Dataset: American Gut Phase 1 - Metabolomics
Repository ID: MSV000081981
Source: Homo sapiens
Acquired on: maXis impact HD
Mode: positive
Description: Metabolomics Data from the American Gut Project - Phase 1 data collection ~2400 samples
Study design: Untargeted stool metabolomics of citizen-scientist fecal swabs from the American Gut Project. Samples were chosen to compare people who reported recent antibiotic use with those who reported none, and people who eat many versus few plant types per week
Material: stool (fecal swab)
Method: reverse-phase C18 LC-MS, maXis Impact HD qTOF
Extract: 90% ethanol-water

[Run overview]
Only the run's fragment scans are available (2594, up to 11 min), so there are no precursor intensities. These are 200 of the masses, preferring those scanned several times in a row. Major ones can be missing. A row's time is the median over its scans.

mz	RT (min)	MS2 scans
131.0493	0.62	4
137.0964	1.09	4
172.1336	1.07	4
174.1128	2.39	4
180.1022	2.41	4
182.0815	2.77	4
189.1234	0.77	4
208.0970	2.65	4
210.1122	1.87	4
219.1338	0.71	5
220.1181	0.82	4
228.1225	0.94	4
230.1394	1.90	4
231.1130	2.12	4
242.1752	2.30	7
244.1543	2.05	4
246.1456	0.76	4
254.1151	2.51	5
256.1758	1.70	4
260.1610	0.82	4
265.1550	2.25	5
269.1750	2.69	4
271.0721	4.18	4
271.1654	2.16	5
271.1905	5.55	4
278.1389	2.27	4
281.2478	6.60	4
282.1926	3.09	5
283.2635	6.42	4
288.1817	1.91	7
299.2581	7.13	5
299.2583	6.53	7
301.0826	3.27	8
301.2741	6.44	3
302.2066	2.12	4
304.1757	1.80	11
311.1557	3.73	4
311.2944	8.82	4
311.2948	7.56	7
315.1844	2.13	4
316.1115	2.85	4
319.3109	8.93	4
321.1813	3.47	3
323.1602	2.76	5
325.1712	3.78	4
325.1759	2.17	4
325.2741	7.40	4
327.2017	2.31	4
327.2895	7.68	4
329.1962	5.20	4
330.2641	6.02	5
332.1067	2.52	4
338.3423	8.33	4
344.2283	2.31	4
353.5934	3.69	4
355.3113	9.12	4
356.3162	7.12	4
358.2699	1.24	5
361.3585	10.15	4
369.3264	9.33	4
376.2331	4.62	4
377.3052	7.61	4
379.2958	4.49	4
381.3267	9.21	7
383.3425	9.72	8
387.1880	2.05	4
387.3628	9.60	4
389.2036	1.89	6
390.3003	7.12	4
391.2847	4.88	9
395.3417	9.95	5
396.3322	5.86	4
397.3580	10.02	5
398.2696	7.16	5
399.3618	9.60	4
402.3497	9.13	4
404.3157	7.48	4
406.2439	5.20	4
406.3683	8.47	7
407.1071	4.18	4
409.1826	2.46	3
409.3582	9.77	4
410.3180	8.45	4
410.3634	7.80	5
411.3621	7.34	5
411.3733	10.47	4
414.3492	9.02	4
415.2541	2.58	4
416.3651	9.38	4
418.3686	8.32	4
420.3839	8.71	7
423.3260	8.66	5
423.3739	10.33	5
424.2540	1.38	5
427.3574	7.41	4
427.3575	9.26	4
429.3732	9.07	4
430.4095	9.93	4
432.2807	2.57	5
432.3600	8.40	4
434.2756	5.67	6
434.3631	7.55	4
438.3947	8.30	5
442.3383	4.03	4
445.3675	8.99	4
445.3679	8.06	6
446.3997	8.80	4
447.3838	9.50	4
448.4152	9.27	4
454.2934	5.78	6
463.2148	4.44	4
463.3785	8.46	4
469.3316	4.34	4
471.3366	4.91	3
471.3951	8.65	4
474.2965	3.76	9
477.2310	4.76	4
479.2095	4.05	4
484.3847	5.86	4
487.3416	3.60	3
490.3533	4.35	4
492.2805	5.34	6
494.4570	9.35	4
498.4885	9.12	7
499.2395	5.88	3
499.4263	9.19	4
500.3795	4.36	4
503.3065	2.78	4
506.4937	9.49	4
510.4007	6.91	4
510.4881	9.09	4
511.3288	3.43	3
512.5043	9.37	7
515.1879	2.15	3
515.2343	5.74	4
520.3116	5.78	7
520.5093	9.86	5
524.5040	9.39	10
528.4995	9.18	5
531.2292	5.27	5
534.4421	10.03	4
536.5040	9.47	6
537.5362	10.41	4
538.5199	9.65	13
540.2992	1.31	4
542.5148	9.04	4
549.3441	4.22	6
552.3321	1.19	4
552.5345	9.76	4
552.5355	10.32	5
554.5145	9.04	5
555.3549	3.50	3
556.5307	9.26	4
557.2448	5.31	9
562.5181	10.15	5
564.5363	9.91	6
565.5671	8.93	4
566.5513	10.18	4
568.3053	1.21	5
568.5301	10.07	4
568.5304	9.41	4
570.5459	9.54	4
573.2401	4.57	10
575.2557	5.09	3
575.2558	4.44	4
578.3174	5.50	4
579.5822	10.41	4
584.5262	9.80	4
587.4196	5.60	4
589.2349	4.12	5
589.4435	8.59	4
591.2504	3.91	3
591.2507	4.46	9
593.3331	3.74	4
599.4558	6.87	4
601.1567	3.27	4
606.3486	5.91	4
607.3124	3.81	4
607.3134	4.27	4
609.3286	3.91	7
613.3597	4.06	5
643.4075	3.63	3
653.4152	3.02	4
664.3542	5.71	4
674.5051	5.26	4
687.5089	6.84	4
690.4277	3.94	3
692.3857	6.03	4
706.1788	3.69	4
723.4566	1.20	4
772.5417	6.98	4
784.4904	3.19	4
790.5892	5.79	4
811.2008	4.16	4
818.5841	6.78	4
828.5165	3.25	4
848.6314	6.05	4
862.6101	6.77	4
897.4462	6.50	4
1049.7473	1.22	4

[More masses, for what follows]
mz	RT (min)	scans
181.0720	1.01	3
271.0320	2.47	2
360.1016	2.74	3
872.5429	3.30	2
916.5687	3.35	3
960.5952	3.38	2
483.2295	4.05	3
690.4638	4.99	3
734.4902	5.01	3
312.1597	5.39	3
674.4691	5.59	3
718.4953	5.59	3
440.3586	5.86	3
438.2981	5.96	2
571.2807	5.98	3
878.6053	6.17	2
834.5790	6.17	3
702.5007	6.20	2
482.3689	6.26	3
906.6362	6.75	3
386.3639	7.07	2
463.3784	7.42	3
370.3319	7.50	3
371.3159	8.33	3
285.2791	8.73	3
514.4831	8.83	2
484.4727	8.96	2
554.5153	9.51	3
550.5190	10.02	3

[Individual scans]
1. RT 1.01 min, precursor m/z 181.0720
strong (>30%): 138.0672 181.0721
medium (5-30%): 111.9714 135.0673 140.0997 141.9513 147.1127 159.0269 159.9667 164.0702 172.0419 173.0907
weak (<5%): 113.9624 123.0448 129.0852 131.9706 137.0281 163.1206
[M+H]+ of C7H8N4O2; best candidate, uncertain: Theobromine, Cn1cnc2c1c(=O)[nH]c(=O)n2C.

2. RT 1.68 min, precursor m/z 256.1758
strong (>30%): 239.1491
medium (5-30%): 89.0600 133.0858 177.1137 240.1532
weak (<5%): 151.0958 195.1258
[M+NH4]+ of C10H22O6, probably pentaethylene glycol, OCCOCCOCCOCCOCCO. Class: Organooxygen compounds.
Peaks: 239.1491 = C10H23O6+ (loss of NH3); 133.0858 = C6H13O3+ from *CCOCCOCCO; 89.0600 = C4H9O2+ from *CCOCCO
Structure candidates for C10H22O6 [M+NH4]+, most likely first: pentaethylene glycol, OCCOCCOCCOCCOCCO 0.76; something else 0.24

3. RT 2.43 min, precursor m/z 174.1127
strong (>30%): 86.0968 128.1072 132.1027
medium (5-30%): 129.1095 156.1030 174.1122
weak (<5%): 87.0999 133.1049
Putatively N-acetyl-l-leucine (C8H15NO3, [M+H]+): CC(=O)NC(CC(C)C)C(=O)O No standard was run, so an isomer is possible. Compound class: Organic acids and derivatives > Carboxylic acids and derivatives.
Peaks: 174.1122 = precursor; 156.1030 = C8H14NO2+ (loss of H2O); 132.1027 = C6H14NO2+ (loss of C2H2O); 128.1072 = C7H14NO+ (loss of CH2O2); 86.0968 = C5H12N+ (loss of C3H4O3)

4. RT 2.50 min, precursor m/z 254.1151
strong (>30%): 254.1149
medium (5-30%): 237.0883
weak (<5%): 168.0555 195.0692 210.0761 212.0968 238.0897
C12H11N7, seen as [M+H]+. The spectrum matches Triamterene, Nc1nc(N)c2nc(-c3ccccc3)c(N)nc2n1 (MSI level 2). Compound class: Organoheterocyclic compounds / Pteridines and derivatives.
Peaks: 254.1149 = precursor; 237.0883 = C12H9N6+ (loss of NH3); 168.0555 = C10H6N3+ (loss of C2H6N4)

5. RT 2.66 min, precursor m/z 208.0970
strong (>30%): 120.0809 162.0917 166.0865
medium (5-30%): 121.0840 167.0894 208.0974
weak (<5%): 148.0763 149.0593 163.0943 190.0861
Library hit: N-acetylphenylalanine; C11H13NO3; [M+H]+; CC(=O)NC(Cc1ccccc1)C(=O)O. Class: Carboxylic acids and derivatives.
Peaks: 208.0974 = precursor; 190.0861 = C11H12NO2+ (loss of H2O); 166.0865 = C9H12NO2+ (loss of C2H2O); 162.0917 = C10H12NO+ (loss of CH2O2); 149.0593 = C9H9O2+ from *C(Cc1ccccc1)C(=O)O; 120.0809 = C8H10N+ phenylalanine immonium

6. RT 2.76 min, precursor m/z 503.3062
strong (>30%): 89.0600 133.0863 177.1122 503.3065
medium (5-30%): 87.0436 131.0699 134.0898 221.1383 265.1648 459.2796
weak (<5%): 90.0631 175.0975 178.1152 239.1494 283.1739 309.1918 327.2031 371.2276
C22H46O12, seen as [M+H]+. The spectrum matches undecaethylene glycol, OCCOCCOCCOCCOCCOCCOCCOCCOCCOCCOCCO (MSI level 2). Class: Organooxygen compounds.
Peaks: 503.3065 = precursor; 265.1648 = C12H25O6+ from *CCOCCOCCOCCOCCOCCO; 239.1494 = C10H23O6+ from *OCCOCCOCCOCCOCCO; 221.1383 = C10H21O5+ from *CCOCCOCCOCCOCCO; 177.1122 = C8H17O4+ from *CCOCCOCCOCCO; 175.0975 = C8H15O4+; 133.0863 = C6H13O3+ from *CCOCCOCCO; 131.0699 = C6H11O3+; 89.0600 = C4H9O2+ from *CCOCCO; 87.0436 = C4H7O2+

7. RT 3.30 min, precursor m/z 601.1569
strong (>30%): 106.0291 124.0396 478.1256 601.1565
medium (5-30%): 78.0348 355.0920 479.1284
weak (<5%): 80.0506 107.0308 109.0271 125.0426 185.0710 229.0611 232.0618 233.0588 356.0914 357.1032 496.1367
Likely Nicofuranose, O=C(OCC1OC(O)(COC(=O)c2cccnc2)C(OC(=O)c2cccnc2)C1OC(=O)c1cccnc1)c1cccnc1 or a close isomer (C30H24N4O10, [M+H]+). Class: Carboxylic acids and derivatives.
Peaks: 601.1565 = precursor; 478.1256 = C24H20N3O8+; 355.0920 = C18H15N2O6+; 229.0611 = C12H9N2O3+; 185.0710 = C11H9N2O+; 124.0396 = C6H6NO2+; 106.0291 = C6H4NO+; 78.0348 = C5H4N+
Structure candidates for C30H24N4O10 [M+H]+, most likely first: Nicofuranose, O=C(OCC1OC(O)(COC(=O)c2cccnc2)C(OC(=O)c2cccnc2)C1OC(=O)c1cccnc1)c1cccnc1 0.38; O=C(OC1C(O)C(O)C(OC(=O)c2cccnc2)C(OC(=O)c2cccnc2)C1OC(=O)c1cccnc1)c1cccnc1 0.08; O=C(OCC1OC(OC(=O)c2cccnc2)C(OC(=O)c2cccnc2)C(OC(=O)c2cccnc2)C1O)c1cccnc1 (in silico) 0.03; O=C(OCC1OC(OC(=O)c2cccnc2)C(O)C(OC(=O)c2cccnc2)C1OC(=O)c1cccnc1)c1cccnc1 (in silico) 0.03; something else 0.48

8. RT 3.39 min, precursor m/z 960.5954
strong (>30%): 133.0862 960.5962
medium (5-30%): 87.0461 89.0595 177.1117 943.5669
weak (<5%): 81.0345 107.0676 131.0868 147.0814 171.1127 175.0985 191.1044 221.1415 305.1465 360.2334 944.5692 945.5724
[M+NH4]+ of C42H86O22, probably OCCOCCOCCOCCOCCOCCOCCOCCOCCOCCOCCOCCOCCOCCOCCOCCOCCOCCOCCOCCOCCO. Class: Organooxygen compounds.
Peaks: 960.5962 = precursor; 943.5669 = C42H87O22+ (loss of NH3); 360.2334 = C25H30NO+; 221.1415 = C13H19NO2+•; 177.1117 = C8H17O4+ from *CCOCCOCCOCCO; 147.0814 = C10H11O+; 133.0862 = C6H13O3+ from *CCOCCOCCO; 89.0595 = C4H9O2+ from *CCOCCO; 81.0345 = C5H5O+
Structure candidates for C42H86O22 [M+NH4]+, most likely first: OCCOCCOCCOCCOCCOCCOCCOCCOCCOCCOCCOCCOCCOCCOCCOCCOCCOCCOCCOCCOCCO 0.78; something else 0.22

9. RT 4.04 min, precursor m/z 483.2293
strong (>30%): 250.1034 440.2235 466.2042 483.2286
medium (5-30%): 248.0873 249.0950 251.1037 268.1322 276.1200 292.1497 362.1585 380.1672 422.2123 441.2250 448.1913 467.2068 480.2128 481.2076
[M+H]+ of C27H31FN2O5; best candidate, uncertain: CC(C)c1c(C(N)=O)c(-c2ccccc2)c(-c2ccc(F)cc2)n1CCC(O)CC(O)CC(=O)O. Class: Pyrroles.
Peaks: 483.2286 = precursor; 466.2042 = C27H29FNO5+ (loss of NH3); 448.1913 = C27H27FNO4+ (loss of H2O + NH3); 440.2235 = C26H31FNO4+ (loss of HNCO); 422.2123 = C26H29FNO3+ (loss of CH3NO2); 380.1672 = C23H23FNO3+; 292.1497 = C20H19FN+; 250.1034 = C17H13FN+; 249.0950 = C17H12FN+•; 248.0873 = C17H11FN+
Structure candidates, most likely first: CC(C)c1c(C(N)=O)c(-c2ccccc2)c(-c2ccc(F)cc2)n1CCC(O)CC(O)CC(=O)O as [M+H]+ 0.68; CC(C)n1c(CCC(O)CC(O)CC(=O)O)c(-c2ccc(F)cc2)c(-c2ccccc2)c1C(N)=O as [M+H]+ 0.04; CC(C)c1c(C(=O)O)c(-c2ccccc2)c(-c2ccc(F)cc2)n1CCC1CC(O)CC(=O)O1 as [M+NH4]+ 0.04; something else 0.24

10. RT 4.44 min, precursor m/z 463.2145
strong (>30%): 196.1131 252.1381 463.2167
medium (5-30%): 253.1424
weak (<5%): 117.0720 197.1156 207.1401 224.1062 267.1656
[M+H]+ of C28H31ClN2O2: desmethyl loperamide, CNC(=O)C(CCN1CCC(O)(c2ccc(Cl)cc2)CC1)(c1ccccc1)c1ccccc1. Class: Benzene and substituted derivatives.
Peaks: 463.2167 = precursor; 252.1381 = C17H18NO+ from *CCC(C(=O)NC)(c1ccccc1)c1ccccc1; 196.1131 = C14H14N+
Structure candidates for C28H31ClN2O2 [M+H]+, most likely first: desmethyl loperamide, CNC(=O)C(CCN1CCC(O)(c2ccc(Cl)cc2)CC1)(c1ccccc1)c1ccccc1 0.99; something else 0.01

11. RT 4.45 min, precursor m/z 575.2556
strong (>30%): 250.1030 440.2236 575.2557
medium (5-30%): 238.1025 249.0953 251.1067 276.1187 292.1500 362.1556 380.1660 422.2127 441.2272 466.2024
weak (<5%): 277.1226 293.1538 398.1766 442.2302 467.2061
Tentative: para-Hydroxyatorvastatin (C33H35FN2O6, [M+H]+), CC(C)c1c(C(=O)Nc2ccc(O)cc2)c(-c2ccccc2)c(-c2ccc(F)cc2)n1CCC(O)CC(O)CC(=O)O, or a close isomer. Ambiguous: ortho-Hydroxyatorvastatin (CC(C)c1c(C(=O)Nc2ccccc2O)c(-c2ccccc2)c(-c2ccc(F)cc2)n1CCC(O)CC(O)CC(=O)O) fits too.
Peaks: 575.2557 = precursor; 292.1500 = C20H19FN+; 276.1187 = C19H15FN+; 250.1030 = C17H13FN+

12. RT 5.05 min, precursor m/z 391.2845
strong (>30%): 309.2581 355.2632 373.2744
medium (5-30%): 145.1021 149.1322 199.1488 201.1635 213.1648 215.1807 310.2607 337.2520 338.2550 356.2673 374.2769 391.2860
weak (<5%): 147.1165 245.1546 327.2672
Neutral formula C24H38O4 ([M+H]+); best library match 12-Ketolithocholic acid, SMILES CC(CCC(=O)O)C1CCC2C3CCC4CC(O)CCC4(C)C3CC(=O)C12C. Class: Lipids and lipid-like molecules / Steroids and steroid derivatives.
Peaks: 391.2860 = precursor; 373.2744 = C24H37O3+ (loss of H2O); 355.2632 = C24H35O2+ (loss of 2 H2O); 337.2520 = C24H33O+ (loss of 3 H2O); 309.2581 = C23H33+; 245.1546 = C16H21O2+; 213.1648 = C16H21+; 201.1635 = C15H21+; 199.1488 = C15H19+; 149.1322 = C11H17+; 145.1021 = C11H13+

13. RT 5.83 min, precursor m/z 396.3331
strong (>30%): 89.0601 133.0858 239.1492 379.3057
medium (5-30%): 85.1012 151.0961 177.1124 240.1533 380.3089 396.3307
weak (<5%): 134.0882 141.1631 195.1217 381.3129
Tentatively 2-[2-[2-[2-(2-decoxyethoxy)ethoxy]ethoxy]ethoxy]ethanol, CCCCCCCCCCOCCOCCOCCOCCOCCO or a related isomer (C20H42O6, [M+NH4]+). Class: Organooxygen compounds.
Peaks: 396.3307 = precursor; 379.3057 = C20H43O6+ (loss of NH3); 239.1492 = C10H23O6+; 177.1124 = C8H17O4+; 151.0961 = C6H15O4+; 133.0858 = C6H13O3+; 89.0601 = C4H9O2+; 85.1012 = C6H13+

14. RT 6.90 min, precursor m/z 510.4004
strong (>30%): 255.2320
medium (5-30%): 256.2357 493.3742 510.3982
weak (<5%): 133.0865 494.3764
Tentatively CCCCCCCCCCCCCC(=O)OCCOCCOCCOCCOCCOCCO or a related isomer (C26H52O8, [M+NH4]+). Class: Fatty Acyls.
Peaks: 510.3982 = precursor; 493.3742 = C26H53O8+ (loss of NH3); 255.2320 = C16H31O2+

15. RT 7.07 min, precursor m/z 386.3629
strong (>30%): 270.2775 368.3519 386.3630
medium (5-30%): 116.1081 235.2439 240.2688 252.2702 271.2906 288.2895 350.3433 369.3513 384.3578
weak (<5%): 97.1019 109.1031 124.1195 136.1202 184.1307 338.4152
Likely the lipid Cer 23:0;O2 (C23H47NO3, [M+H]+).
Peaks: 386.3630 = precursor; 368.3519 = C23H46NO2+ (loss of H2O); 350.3433 = C23H44NO+ (loss of 2 H2O); 288.2895 = C17H38NO2+ (loss of C6H10O); 240.2688 = C16H34N+; 116.1081 = C6H14NO+; 97.1019 = C7H13+

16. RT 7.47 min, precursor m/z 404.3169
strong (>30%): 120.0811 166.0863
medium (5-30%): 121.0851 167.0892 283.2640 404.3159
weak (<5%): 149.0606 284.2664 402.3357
C25H41NO3, seen as [M+H]+. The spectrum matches Phe-C16:0, CCCCCCCCCCCCCCCC(=O)NC(Cc1ccccc1)C(=O)O (MSI level 2). The isomer FA 16:0 amide of phenylalanine fits about as well.
Peaks: 404.3159 = precursor; 283.2640 = C18H35O2+; 166.0863 = C9H12NO2+; 149.0606 = C9H9O2+; 120.0811 = C8H10N+

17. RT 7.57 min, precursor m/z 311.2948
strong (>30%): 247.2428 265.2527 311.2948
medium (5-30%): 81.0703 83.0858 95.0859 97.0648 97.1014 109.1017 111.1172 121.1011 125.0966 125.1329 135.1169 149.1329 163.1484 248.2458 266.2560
[M+H]+ of FA 18:1 ethyl ester, C20H38O2; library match, given at the level the spectrum supports. The chain is known only by its carbons and double bonds. Belongs to fatty acid ester.
Peaks: 311.2948 = precursor; 265.2527 = C18H33O+ (loss of C2H6O); 247.2428 = C18H31+; 163.1484 = C12H19+; 149.1329 = C11H17+; 135.1169 = C10H15+; 125.1329 = C9H17+; 125.0966 = C8H13O+; 121.1011 = C9H13+; 111.1172 = C8H15+; 109.1017 = C8H13+; 97.1014 = C7H13+; 97.0648 = C6H9O+; 95.0859 = C7H11+; 83.0858 = C6H11+; 81.0703 = C6H9+

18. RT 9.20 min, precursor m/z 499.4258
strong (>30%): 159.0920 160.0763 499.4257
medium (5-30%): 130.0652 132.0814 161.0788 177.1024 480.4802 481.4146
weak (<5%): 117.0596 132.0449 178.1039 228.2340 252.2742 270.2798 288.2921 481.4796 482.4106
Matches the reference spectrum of N-behenoyl-5-hydroxytryptamide. Formula C32H54N2O2, ion [M+H]+, structure CCCCCCCCCCCCCCCCCCCCCC(=O)NCCc1c[nH]c2ccc(O)cc12. Chain, branch and double-bond positions are not determined. (Organoheterocyclic compounds > Indoles and derivatives).
Peaks: 499.4257 = precursor; 481.4146 = C32H53N2O+ (loss of H2O); 177.1024 = C10H13N2O+; 160.0763 = C10H10NO+; 159.0920 = C10H11N2+; 132.0814 = C9H10N+; 132.0449 = C8H6NO+; 130.0652 = C9H8N+

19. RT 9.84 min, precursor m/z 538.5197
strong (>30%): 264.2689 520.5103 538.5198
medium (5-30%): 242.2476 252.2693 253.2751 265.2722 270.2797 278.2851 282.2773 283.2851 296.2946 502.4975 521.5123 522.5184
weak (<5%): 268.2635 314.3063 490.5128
C34H67NO3, [M+H]+: Cer 18:1;O2/16:0 or an isomer (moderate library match). Compound class: ceramide.
Peaks: 538.5198 = precursor; 520.5103 = C34H66NO2+ (loss of H2O); 502.4975 = C34H64NO+ (loss of 2 H2O); 264.2689 = C18H34N+; 252.2693 = C17H34N+

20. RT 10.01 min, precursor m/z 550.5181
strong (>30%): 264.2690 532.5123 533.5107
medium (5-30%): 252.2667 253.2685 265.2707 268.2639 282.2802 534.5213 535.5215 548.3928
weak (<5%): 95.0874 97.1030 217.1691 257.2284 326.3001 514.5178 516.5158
Lipid: Cer 18:1;O2/17:1 (C35H67NO3, [M+H]+).
Peaks: 282.2802 = C18H36NO+; 268.2639 = C17H34NO+; 264.2690 = C18H34N+

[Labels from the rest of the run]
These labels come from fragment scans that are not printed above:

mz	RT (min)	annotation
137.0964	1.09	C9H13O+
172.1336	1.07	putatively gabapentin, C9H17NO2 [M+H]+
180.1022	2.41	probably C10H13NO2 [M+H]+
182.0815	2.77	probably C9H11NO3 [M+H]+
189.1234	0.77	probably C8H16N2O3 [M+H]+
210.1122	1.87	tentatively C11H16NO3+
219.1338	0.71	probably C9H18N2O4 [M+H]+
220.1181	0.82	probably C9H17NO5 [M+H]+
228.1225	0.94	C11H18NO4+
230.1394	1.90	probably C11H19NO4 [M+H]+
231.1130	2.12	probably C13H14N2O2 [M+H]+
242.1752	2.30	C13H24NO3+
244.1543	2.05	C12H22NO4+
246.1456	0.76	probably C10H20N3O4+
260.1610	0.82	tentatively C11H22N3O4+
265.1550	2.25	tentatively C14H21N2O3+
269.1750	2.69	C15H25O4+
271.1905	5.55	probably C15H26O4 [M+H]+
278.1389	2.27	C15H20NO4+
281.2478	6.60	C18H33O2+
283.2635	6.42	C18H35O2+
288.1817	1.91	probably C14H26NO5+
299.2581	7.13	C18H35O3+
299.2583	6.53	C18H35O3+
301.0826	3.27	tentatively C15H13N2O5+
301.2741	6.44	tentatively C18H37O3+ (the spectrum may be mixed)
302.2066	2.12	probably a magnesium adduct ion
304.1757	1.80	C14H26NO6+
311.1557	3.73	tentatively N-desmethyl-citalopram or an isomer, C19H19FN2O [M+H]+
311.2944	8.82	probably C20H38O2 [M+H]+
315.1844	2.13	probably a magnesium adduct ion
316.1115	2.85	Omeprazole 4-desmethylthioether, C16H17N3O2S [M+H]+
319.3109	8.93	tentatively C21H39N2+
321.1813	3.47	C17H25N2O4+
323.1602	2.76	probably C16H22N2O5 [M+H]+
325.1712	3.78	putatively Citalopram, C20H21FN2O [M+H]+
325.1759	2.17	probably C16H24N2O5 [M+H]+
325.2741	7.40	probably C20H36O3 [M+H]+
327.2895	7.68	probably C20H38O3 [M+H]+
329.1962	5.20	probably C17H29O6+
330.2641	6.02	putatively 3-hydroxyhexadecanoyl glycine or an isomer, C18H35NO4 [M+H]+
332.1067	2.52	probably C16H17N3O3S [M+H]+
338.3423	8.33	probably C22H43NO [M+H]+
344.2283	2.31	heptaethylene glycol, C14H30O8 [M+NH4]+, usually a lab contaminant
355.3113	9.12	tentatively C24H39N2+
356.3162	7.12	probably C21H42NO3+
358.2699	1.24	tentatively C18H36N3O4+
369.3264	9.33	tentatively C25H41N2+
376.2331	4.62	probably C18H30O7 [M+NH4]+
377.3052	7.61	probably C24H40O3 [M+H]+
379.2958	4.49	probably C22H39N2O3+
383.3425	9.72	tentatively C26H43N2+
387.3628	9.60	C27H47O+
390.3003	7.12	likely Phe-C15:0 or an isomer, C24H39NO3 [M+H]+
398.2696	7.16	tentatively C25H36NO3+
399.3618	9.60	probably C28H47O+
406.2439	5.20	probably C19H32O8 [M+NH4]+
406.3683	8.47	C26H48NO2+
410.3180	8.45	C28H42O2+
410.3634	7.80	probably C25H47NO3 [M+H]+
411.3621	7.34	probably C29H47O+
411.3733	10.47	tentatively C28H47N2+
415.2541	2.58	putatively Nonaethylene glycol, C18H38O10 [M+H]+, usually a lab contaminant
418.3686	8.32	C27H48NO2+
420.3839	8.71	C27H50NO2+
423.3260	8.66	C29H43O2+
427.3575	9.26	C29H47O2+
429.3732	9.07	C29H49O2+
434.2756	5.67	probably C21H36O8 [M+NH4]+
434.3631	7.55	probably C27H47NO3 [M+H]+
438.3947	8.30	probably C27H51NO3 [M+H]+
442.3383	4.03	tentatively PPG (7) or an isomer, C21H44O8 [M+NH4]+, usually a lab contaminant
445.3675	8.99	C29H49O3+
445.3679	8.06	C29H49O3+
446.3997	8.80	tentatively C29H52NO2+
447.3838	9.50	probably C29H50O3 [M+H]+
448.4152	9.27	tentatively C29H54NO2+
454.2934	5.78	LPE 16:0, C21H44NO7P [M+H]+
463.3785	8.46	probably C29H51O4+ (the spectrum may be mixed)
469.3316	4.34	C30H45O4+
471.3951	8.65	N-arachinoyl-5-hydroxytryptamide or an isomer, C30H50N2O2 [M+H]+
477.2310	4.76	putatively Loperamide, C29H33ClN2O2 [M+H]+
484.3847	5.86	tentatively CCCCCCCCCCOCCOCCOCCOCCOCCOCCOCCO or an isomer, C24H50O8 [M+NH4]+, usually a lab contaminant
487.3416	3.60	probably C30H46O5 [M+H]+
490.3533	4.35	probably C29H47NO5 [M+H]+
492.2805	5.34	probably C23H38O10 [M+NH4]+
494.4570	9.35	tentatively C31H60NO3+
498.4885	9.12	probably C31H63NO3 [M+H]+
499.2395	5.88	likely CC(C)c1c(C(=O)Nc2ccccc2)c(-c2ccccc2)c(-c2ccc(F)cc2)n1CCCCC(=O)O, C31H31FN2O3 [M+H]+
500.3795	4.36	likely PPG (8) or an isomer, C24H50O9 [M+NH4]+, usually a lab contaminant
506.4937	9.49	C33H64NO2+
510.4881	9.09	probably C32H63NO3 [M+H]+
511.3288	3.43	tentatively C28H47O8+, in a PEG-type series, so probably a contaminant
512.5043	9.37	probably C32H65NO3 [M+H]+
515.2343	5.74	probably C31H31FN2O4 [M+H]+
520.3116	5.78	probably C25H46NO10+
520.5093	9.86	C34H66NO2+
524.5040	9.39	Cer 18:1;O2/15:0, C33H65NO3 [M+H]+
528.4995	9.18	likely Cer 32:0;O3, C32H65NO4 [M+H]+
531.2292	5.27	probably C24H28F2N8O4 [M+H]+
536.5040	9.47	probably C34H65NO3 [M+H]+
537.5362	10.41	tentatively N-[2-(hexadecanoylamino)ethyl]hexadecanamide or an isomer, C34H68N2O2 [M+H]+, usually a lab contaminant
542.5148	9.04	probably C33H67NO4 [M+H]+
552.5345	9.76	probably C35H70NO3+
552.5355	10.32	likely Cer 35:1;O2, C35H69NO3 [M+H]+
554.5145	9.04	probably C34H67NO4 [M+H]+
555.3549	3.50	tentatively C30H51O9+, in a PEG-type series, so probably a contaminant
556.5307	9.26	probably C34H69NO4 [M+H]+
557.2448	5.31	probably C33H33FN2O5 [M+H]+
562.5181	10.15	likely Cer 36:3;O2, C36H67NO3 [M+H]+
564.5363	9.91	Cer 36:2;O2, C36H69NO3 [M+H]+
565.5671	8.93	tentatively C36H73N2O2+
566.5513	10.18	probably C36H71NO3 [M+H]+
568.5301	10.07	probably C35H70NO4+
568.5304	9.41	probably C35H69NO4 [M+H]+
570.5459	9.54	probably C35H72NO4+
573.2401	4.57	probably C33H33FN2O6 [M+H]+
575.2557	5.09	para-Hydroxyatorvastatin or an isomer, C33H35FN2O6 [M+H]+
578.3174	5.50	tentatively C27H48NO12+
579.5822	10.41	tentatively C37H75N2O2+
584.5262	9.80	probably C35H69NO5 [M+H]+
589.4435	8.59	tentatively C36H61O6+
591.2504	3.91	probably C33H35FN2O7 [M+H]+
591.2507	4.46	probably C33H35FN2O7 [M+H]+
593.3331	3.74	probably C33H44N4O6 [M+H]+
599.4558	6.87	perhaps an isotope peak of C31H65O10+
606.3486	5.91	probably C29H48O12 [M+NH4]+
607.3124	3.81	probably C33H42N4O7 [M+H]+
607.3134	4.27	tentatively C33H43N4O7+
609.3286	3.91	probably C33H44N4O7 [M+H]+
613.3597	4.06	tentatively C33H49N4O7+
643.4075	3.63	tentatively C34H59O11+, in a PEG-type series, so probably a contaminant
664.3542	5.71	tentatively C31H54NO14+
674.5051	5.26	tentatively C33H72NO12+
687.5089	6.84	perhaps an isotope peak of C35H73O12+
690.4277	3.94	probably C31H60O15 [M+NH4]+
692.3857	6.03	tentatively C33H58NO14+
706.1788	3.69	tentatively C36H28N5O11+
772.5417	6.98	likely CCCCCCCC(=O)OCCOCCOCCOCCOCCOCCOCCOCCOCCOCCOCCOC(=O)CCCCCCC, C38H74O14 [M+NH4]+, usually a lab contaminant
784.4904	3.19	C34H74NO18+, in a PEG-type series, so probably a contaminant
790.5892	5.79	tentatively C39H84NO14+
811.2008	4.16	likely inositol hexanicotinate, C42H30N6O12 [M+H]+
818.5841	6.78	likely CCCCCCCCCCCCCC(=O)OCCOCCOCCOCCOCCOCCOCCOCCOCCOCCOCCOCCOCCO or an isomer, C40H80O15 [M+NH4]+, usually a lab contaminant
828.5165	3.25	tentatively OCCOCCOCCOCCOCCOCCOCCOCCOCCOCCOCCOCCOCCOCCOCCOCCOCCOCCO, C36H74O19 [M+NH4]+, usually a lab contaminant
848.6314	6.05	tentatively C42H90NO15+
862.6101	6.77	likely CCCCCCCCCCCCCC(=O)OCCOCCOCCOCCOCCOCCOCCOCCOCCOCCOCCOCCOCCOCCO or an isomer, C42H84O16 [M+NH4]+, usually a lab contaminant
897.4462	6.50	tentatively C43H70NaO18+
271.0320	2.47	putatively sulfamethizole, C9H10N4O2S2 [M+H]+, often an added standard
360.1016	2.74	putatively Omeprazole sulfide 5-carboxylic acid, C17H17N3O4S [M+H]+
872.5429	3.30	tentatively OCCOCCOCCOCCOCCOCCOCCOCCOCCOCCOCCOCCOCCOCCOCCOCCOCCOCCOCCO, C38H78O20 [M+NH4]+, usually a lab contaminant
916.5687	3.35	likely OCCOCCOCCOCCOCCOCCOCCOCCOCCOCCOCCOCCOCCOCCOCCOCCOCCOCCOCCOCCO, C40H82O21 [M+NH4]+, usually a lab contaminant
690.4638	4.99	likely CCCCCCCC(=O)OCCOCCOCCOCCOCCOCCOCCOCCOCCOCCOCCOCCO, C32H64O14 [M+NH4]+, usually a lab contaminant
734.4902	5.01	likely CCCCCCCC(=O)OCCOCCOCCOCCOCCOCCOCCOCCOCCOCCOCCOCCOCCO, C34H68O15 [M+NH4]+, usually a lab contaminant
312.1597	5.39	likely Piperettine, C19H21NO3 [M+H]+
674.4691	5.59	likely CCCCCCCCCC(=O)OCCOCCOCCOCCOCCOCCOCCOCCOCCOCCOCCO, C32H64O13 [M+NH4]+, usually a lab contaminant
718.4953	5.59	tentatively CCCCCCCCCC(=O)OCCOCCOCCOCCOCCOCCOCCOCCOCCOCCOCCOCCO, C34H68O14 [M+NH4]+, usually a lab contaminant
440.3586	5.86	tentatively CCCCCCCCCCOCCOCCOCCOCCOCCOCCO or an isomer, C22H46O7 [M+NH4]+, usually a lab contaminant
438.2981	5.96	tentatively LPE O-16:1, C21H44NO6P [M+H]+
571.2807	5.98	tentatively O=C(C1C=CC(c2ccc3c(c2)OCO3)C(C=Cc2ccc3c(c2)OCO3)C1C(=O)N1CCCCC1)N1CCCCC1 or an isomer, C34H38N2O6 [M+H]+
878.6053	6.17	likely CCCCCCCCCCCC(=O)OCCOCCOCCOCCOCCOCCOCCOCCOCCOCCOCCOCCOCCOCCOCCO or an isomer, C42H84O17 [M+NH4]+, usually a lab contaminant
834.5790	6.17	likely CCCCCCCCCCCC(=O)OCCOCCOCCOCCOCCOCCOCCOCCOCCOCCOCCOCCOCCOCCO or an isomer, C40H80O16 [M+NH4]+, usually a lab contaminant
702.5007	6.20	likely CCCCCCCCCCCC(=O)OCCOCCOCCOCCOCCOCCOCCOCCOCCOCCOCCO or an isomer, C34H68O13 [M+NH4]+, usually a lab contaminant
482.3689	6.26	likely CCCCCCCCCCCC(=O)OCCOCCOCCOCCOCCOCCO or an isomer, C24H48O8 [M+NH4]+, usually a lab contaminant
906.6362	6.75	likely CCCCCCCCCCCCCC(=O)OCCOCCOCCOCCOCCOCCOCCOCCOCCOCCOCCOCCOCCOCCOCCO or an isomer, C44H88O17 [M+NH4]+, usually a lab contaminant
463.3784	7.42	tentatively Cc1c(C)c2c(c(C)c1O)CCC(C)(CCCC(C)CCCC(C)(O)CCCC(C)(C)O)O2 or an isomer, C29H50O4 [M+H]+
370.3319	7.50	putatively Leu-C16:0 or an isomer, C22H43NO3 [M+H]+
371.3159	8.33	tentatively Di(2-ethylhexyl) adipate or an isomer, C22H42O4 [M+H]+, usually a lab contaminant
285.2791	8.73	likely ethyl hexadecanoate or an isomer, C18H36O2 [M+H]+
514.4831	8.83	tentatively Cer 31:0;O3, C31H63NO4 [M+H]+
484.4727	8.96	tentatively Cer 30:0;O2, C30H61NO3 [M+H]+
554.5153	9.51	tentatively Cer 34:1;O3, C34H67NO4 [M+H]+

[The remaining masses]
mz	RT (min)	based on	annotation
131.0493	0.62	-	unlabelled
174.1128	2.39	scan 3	putatively N-acetyl-l-leucine or an isomer, C8H15NO3 [M+H]+
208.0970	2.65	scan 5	putatively N-acetylphenylalanine, C11H13NO3 [M+H]+
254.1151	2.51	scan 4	putatively Triamterene, C12H11N7 [M+H]+
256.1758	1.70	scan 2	likely pentaethylene glycol, C10H22O6 [M+NH4]+, usually a lab contaminant
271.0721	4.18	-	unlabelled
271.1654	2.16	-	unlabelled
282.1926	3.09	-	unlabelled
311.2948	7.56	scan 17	putatively FA 18:1 ethyl ester, C20H38O2 [M+H]+
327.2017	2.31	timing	probably [M+H]+ of the molecule that gives 344.2283 (heptaethylene glycol), usually a lab contaminant
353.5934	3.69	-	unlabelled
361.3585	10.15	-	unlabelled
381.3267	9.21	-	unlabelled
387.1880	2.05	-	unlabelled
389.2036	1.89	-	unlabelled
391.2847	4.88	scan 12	putatively 12-Ketolithocholic acid, C24H38O4 [M+H]+
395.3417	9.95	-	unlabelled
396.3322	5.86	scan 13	tentatively 2-[2-[2-[2-(2-decoxyethoxy)ethoxy]ethoxy]ethoxy]ethanol or an isomer, C20H42O6 [M+NH4]+, usually a lab contaminant
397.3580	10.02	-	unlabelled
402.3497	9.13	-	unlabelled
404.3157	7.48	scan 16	putatively Phe-C16:0 or an isomer, C25H41NO3 [M+H]+
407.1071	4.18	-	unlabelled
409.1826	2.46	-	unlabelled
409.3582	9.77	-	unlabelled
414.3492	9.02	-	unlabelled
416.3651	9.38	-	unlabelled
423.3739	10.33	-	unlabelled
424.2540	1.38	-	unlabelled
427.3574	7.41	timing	probably [M+H-2H2O]+ of the molecule that gives 463.3784 (C29H50O4)
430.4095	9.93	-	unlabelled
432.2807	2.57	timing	probably [M+NH4]+ of the molecule that gives 415.2541 (putatively Nonaethylene glycol), usually a lab contaminant
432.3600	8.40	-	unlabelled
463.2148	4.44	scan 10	desmethyl loperamide, C28H31ClN2O2 [M+H]+
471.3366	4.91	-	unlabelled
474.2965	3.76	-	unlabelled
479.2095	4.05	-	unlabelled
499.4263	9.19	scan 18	putatively N-behenoyl-5-hydroxytryptamide or an isomer, C32H54N2O2 [M+H]+
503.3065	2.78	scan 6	putatively undecaethylene glycol, C22H46O12 [M+H]+, usually a lab contaminant
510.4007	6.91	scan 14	tentatively CCCCCCCCCCCCCC(=O)OCCOCCOCCOCCOCCOCCO or an isomer, C26H52O8 [M+NH4]+, usually a lab contaminant
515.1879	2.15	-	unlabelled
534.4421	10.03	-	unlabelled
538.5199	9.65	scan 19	tentatively Cer 18:1;O2/16:0 or an isomer, C34H67NO3 [M+H]+
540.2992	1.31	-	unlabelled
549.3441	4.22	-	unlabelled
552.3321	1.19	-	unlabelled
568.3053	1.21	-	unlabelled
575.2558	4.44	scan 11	tentatively para-Hydroxyatorvastatin or an isomer, C33H35FN2O6 [M+H]+
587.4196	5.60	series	probably a PEG-type polymer or detergent, one of a series with steps of C2H4O
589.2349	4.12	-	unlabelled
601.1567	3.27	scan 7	likely Nicofuranose or an isomer, C30H24N4O10 [M+H]+
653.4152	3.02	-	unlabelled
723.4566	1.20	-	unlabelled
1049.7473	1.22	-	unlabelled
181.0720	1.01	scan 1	tentatively Theobromine, C7H8N4O2 [M+H]+
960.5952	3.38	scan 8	likely OCCOCCOCCOCCOCCOCCOCCOCCOCCOCCOCCOCCOCCOCCOCCOCCOCCOCCOCCOCCOCCO, C42H86O22 [M+NH4]+, usually a lab contaminant
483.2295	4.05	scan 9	tentatively CC(C)c1c(C(N)=O)c(-c2ccccc2)c(-c2ccc(F)cc2)n1CCC(O)CC(O)CC(=O)O, C27H31FN2O5 [M+H]+
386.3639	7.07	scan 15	likely Cer 23:0;O2, C23H47NO3 [M+H]+
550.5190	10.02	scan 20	Cer 18:1;O2/17:1, C35H67NO3 [M+H]+

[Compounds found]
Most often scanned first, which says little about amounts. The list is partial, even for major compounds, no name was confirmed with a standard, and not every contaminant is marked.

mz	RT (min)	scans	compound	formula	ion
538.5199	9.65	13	tentatively Cer 18:1;O2/16:0 or an isomer	C34H67NO3	[M+H]+
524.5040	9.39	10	Cer 18:1;O2/15:0	C33H65NO3	[M+H]+
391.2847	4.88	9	putatively 12-Ketolithocholic acid	C24H38O4	[M+H]+
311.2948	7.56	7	putatively FA 18:1 ethyl ester	C20H38O2	[M+H]+
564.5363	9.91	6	Cer 36:2;O2	C36H69NO3	[M+H]+
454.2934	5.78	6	LPE 16:0	C21H44NO7P	[M+H]+
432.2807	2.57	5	putatively Nonaethylene glycol, usually a lab contaminant	C18H38O10	probably [M+NH4]+
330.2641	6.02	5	putatively 3-hydroxyhexadecanoyl glycine or an isomer	C18H35NO4	[M+H]+
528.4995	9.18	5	likely Cer 32:0;O3	C32H65NO4	[M+H]+
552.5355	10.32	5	likely Cer 35:1;O2	C35H69NO3	[M+H]+
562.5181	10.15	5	likely Cer 36:3;O2	C36H67NO3	[M+H]+
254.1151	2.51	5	putatively Triamterene	C12H11N7	[M+H]+
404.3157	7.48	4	putatively Phe-C16:0 or an isomer	C25H41NO3	[M+H]+
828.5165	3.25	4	tentatively OCCOCCOCCOCCOCCOCCOCCOCCOCCOCCOCCOCCOCCOCCOCCOCCOCCOCCO, usually a lab contaminant	C36H74O19	[M+NH4]+
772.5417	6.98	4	likely CCCCCCCC(=O)OCCOCCOCCOCCOCCOCCOCCOCCOCCOCCOCCOC(=O)CCCCCCC, usually a lab contaminant	C38H74O14	[M+NH4]+
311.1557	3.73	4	tentatively N-desmethyl-citalopram or an isomer	C19H19FN2O	[M+H]+
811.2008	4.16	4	likely inositol hexanicotinate	C42H30N6O12	[M+H]+
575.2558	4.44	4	tentatively para-Hydroxyatorvastatin or an isomer	C33H35FN2O6	[M+H]+
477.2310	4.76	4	putatively Loperamide	C29H33ClN2O2	[M+H]+
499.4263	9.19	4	putatively N-behenoyl-5-hydroxytryptamide or an isomer	C32H54N2O2	[M+H]+
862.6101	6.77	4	likely CCCCCCCCCCCCCC(=O)OCCOCCOCCOCCOCCOCCOCCOCCOCCOCCOCCOCCOCCOCCO or an isomer, usually a lab contaminant	C42H84O16	[M+NH4]+
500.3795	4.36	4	likely PPG (8) or an isomer, usually a lab contaminant	C24H50O9	[M+NH4]+
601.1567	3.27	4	likely Nicofuranose or an isomer	C30H24N4O10	[M+H]+
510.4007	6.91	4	tentatively CCCCCCCCCCCCCC(=O)OCCOCCOCCOCCOCCOCCO or an isomer, usually a lab contaminant	C26H52O8	[M+NH4]+
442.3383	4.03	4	tentatively PPG (7) or an isomer, usually a lab contaminant	C21H44O8	[M+NH4]+
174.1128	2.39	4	putatively N-acetyl-l-leucine or an isomer	C8H15NO3	[M+H]+
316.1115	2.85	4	Omeprazole 4-desmethylthioether	C16H17N3O2S	[M+H]+
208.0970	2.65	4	putatively N-acetylphenylalanine	C11H13NO3	[M+H]+
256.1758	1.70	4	likely pentaethylene glycol, usually a lab contaminant	C10H22O6	[M+NH4]+
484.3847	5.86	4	tentatively CCCCCCCCCCOCCOCCOCCOCCOCCOCCOCCO or an isomer, usually a lab contaminant	C24H50O8	[M+NH4]+
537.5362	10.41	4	tentatively N-[2-(hexadecanoylamino)ethyl]hexadecanamide or an isomer, usually a lab contaminant	C34H68N2O2	[M+H]+
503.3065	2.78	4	putatively undecaethylene glycol, usually a lab contaminant	C22H46O12	[M+H]+
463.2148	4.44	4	desmethyl loperamide	C28H31ClN2O2	[M+H]+
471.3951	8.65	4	N-arachinoyl-5-hydroxytryptamide or an isomer	C30H50N2O2	[M+H]+
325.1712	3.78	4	putatively Citalopram	C20H21FN2O	[M+H]+
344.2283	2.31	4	heptaethylene glycol, usually a lab contaminant	C14H30O8	[M+NH4]+
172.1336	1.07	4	putatively gabapentin	C9H17NO2	[M+H]+
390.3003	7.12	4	likely Phe-C15:0 or an isomer	C24H39NO3	[M+H]+
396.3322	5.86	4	tentatively 2-[2-[2-[2-(2-decoxyethoxy)ethoxy]ethoxy]ethoxy]ethanol or an isomer, usually a lab contaminant	C20H42O6	[M+NH4]+
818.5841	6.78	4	likely CCCCCCCCCCCCCC(=O)OCCOCCOCCOCCOCCOCCOCCOCCOCCOCCOCCOCCOCCO or an isomer, usually a lab contaminant	C40H80O15	[M+NH4]+
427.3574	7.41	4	tentatively Cc1c(C)c2c(c(C)c1O)CCC(C)(CCCC(C)CCCC(C)(O)CCCC(C)(C)O)O2 or an isomer	C29H50O4	probably [M+H-2H2O]+
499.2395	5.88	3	likely CC(C)c1c(C(=O)Nc2ccccc2)c(-c2ccccc2)c(-c2ccc(F)cc2)n1CCCCC(=O)O	C31H31FN2O3	[M+H]+
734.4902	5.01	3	likely CCCCCCCC(=O)OCCOCCOCCOCCOCCOCCOCCOCCOCCOCCOCCOCCOCCO, usually a lab contaminant	C34H68O15	[M+NH4]+
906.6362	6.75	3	likely CCCCCCCCCCCCCC(=O)OCCOCCOCCOCCOCCOCCOCCOCCOCCOCCOCCOCCOCCOCCOCCO or an isomer, usually a lab contaminant	C44H88O17	[M+NH4]+
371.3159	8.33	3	tentatively Di(2-ethylhexyl) adipate or an isomer, usually a lab contaminant	C22H42O4	[M+H]+
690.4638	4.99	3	likely CCCCCCCC(=O)OCCOCCOCCOCCOCCOCCOCCOCCOCCOCCOCCOCCO, usually a lab contaminant	C32H64O14	[M+NH4]+
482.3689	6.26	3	likely CCCCCCCCCCCC(=O)OCCOCCOCCOCCOCCOCCO or an isomer, usually a lab contaminant	C24H48O8	[M+NH4]+
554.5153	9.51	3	tentatively Cer 34:1;O3	C34H67NO4	[M+H]+
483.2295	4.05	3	tentatively CC(C)c1c(C(N)=O)c(-c2ccccc2)c(-c2ccc(F)cc2)n1CCC(O)CC(O)CC(=O)O	C27H31FN2O5	[M+H]+
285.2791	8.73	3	likely ethyl hexadecanoate or an isomer	C18H36O2	[M+H]+
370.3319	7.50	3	putatively Leu-C16:0 or an isomer	C22H43NO3	[M+H]+
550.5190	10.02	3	Cer 18:1;O2/17:1	C35H67NO3	[M+H]+
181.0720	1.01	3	tentatively Theobromine	C7H8N4O2	[M+H]+
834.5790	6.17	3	likely CCCCCCCCCCCC(=O)OCCOCCOCCOCCOCCOCCOCCOCCOCCOCCOCCOCCOCCOCCO or an isomer, usually a lab contaminant	C40H80O16	[M+NH4]+
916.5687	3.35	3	likely OCCOCCOCCOCCOCCOCCOCCOCCOCCOCCOCCOCCOCCOCCOCCOCCOCCOCCOCCOCCO, usually a lab contaminant	C40H82O21	[M+NH4]+
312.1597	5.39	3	likely Piperettine	C19H21NO3	[M+H]+
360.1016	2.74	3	putatively Omeprazole sulfide 5-carboxylic acid	C17H17N3O4S	[M+H]+
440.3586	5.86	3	tentatively CCCCCCCCCCOCCOCCOCCOCCOCCOCCO or an isomer, usually a lab contaminant	C22H46O7	[M+NH4]+
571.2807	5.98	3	tentatively O=C(C1C=CC(c2ccc3c(c2)OCO3)C(C=Cc2ccc3c(c2)OCO3)C1C(=O)N1CCCCC1)N1CCCCC1 or an isomer	C34H38N2O6	[M+H]+
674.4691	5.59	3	likely CCCCCCCCCC(=O)OCCOCCOCCOCCOCCOCCOCCOCCOCCOCCOCCO, usually a lab contaminant	C32H64O13	[M+NH4]+
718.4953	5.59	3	tentatively CCCCCCCCCC(=O)OCCOCCOCCOCCOCCOCCOCCOCCOCCOCCOCCOCCO, usually a lab contaminant	C34H68O14	[M+NH4]+
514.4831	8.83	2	tentatively Cer 31:0;O3	C31H63NO4	[M+H]+
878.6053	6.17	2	likely CCCCCCCCCCCC(=O)OCCOCCOCCOCCOCCOCCOCCOCCOCCOCCOCCOCCOCCOCCOCCO or an isomer, usually a lab contaminant	C42H84O17	[M+NH4]+
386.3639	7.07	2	likely Cer 23:0;O2	C23H47NO3	[M+H]+
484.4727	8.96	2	tentatively Cer 30:0;O2	C30H61NO3	[M+H]+
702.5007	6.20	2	likely CCCCCCCCCCCC(=O)OCCOCCOCCOCCOCCOCCOCCOCCOCCOCCOCCO or an isomer, usually a lab contaminant	C34H68O13	[M+NH4]+
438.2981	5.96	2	tentatively LPE O-16:1	C21H44NO6P	[M+H]+
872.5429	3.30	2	tentatively OCCOCCOCCOCCOCCOCCOCCOCCOCCOCCOCCOCCOCCOCCOCCOCCOCCOCCOCCO, usually a lab contaminant	C38H78O20	[M+NH4]+
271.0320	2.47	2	putatively sulfamethizole, often an added standard	C9H10N4O2S2	[M+H]+
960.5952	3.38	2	likely OCCOCCOCCOCCOCCOCCOCCOCCOCCOCCOCCOCCOCCOCCOCCOCCOCCOCCOCCOCCOCCO, usually a lab contaminant	C42H86O22	[M+NH4]+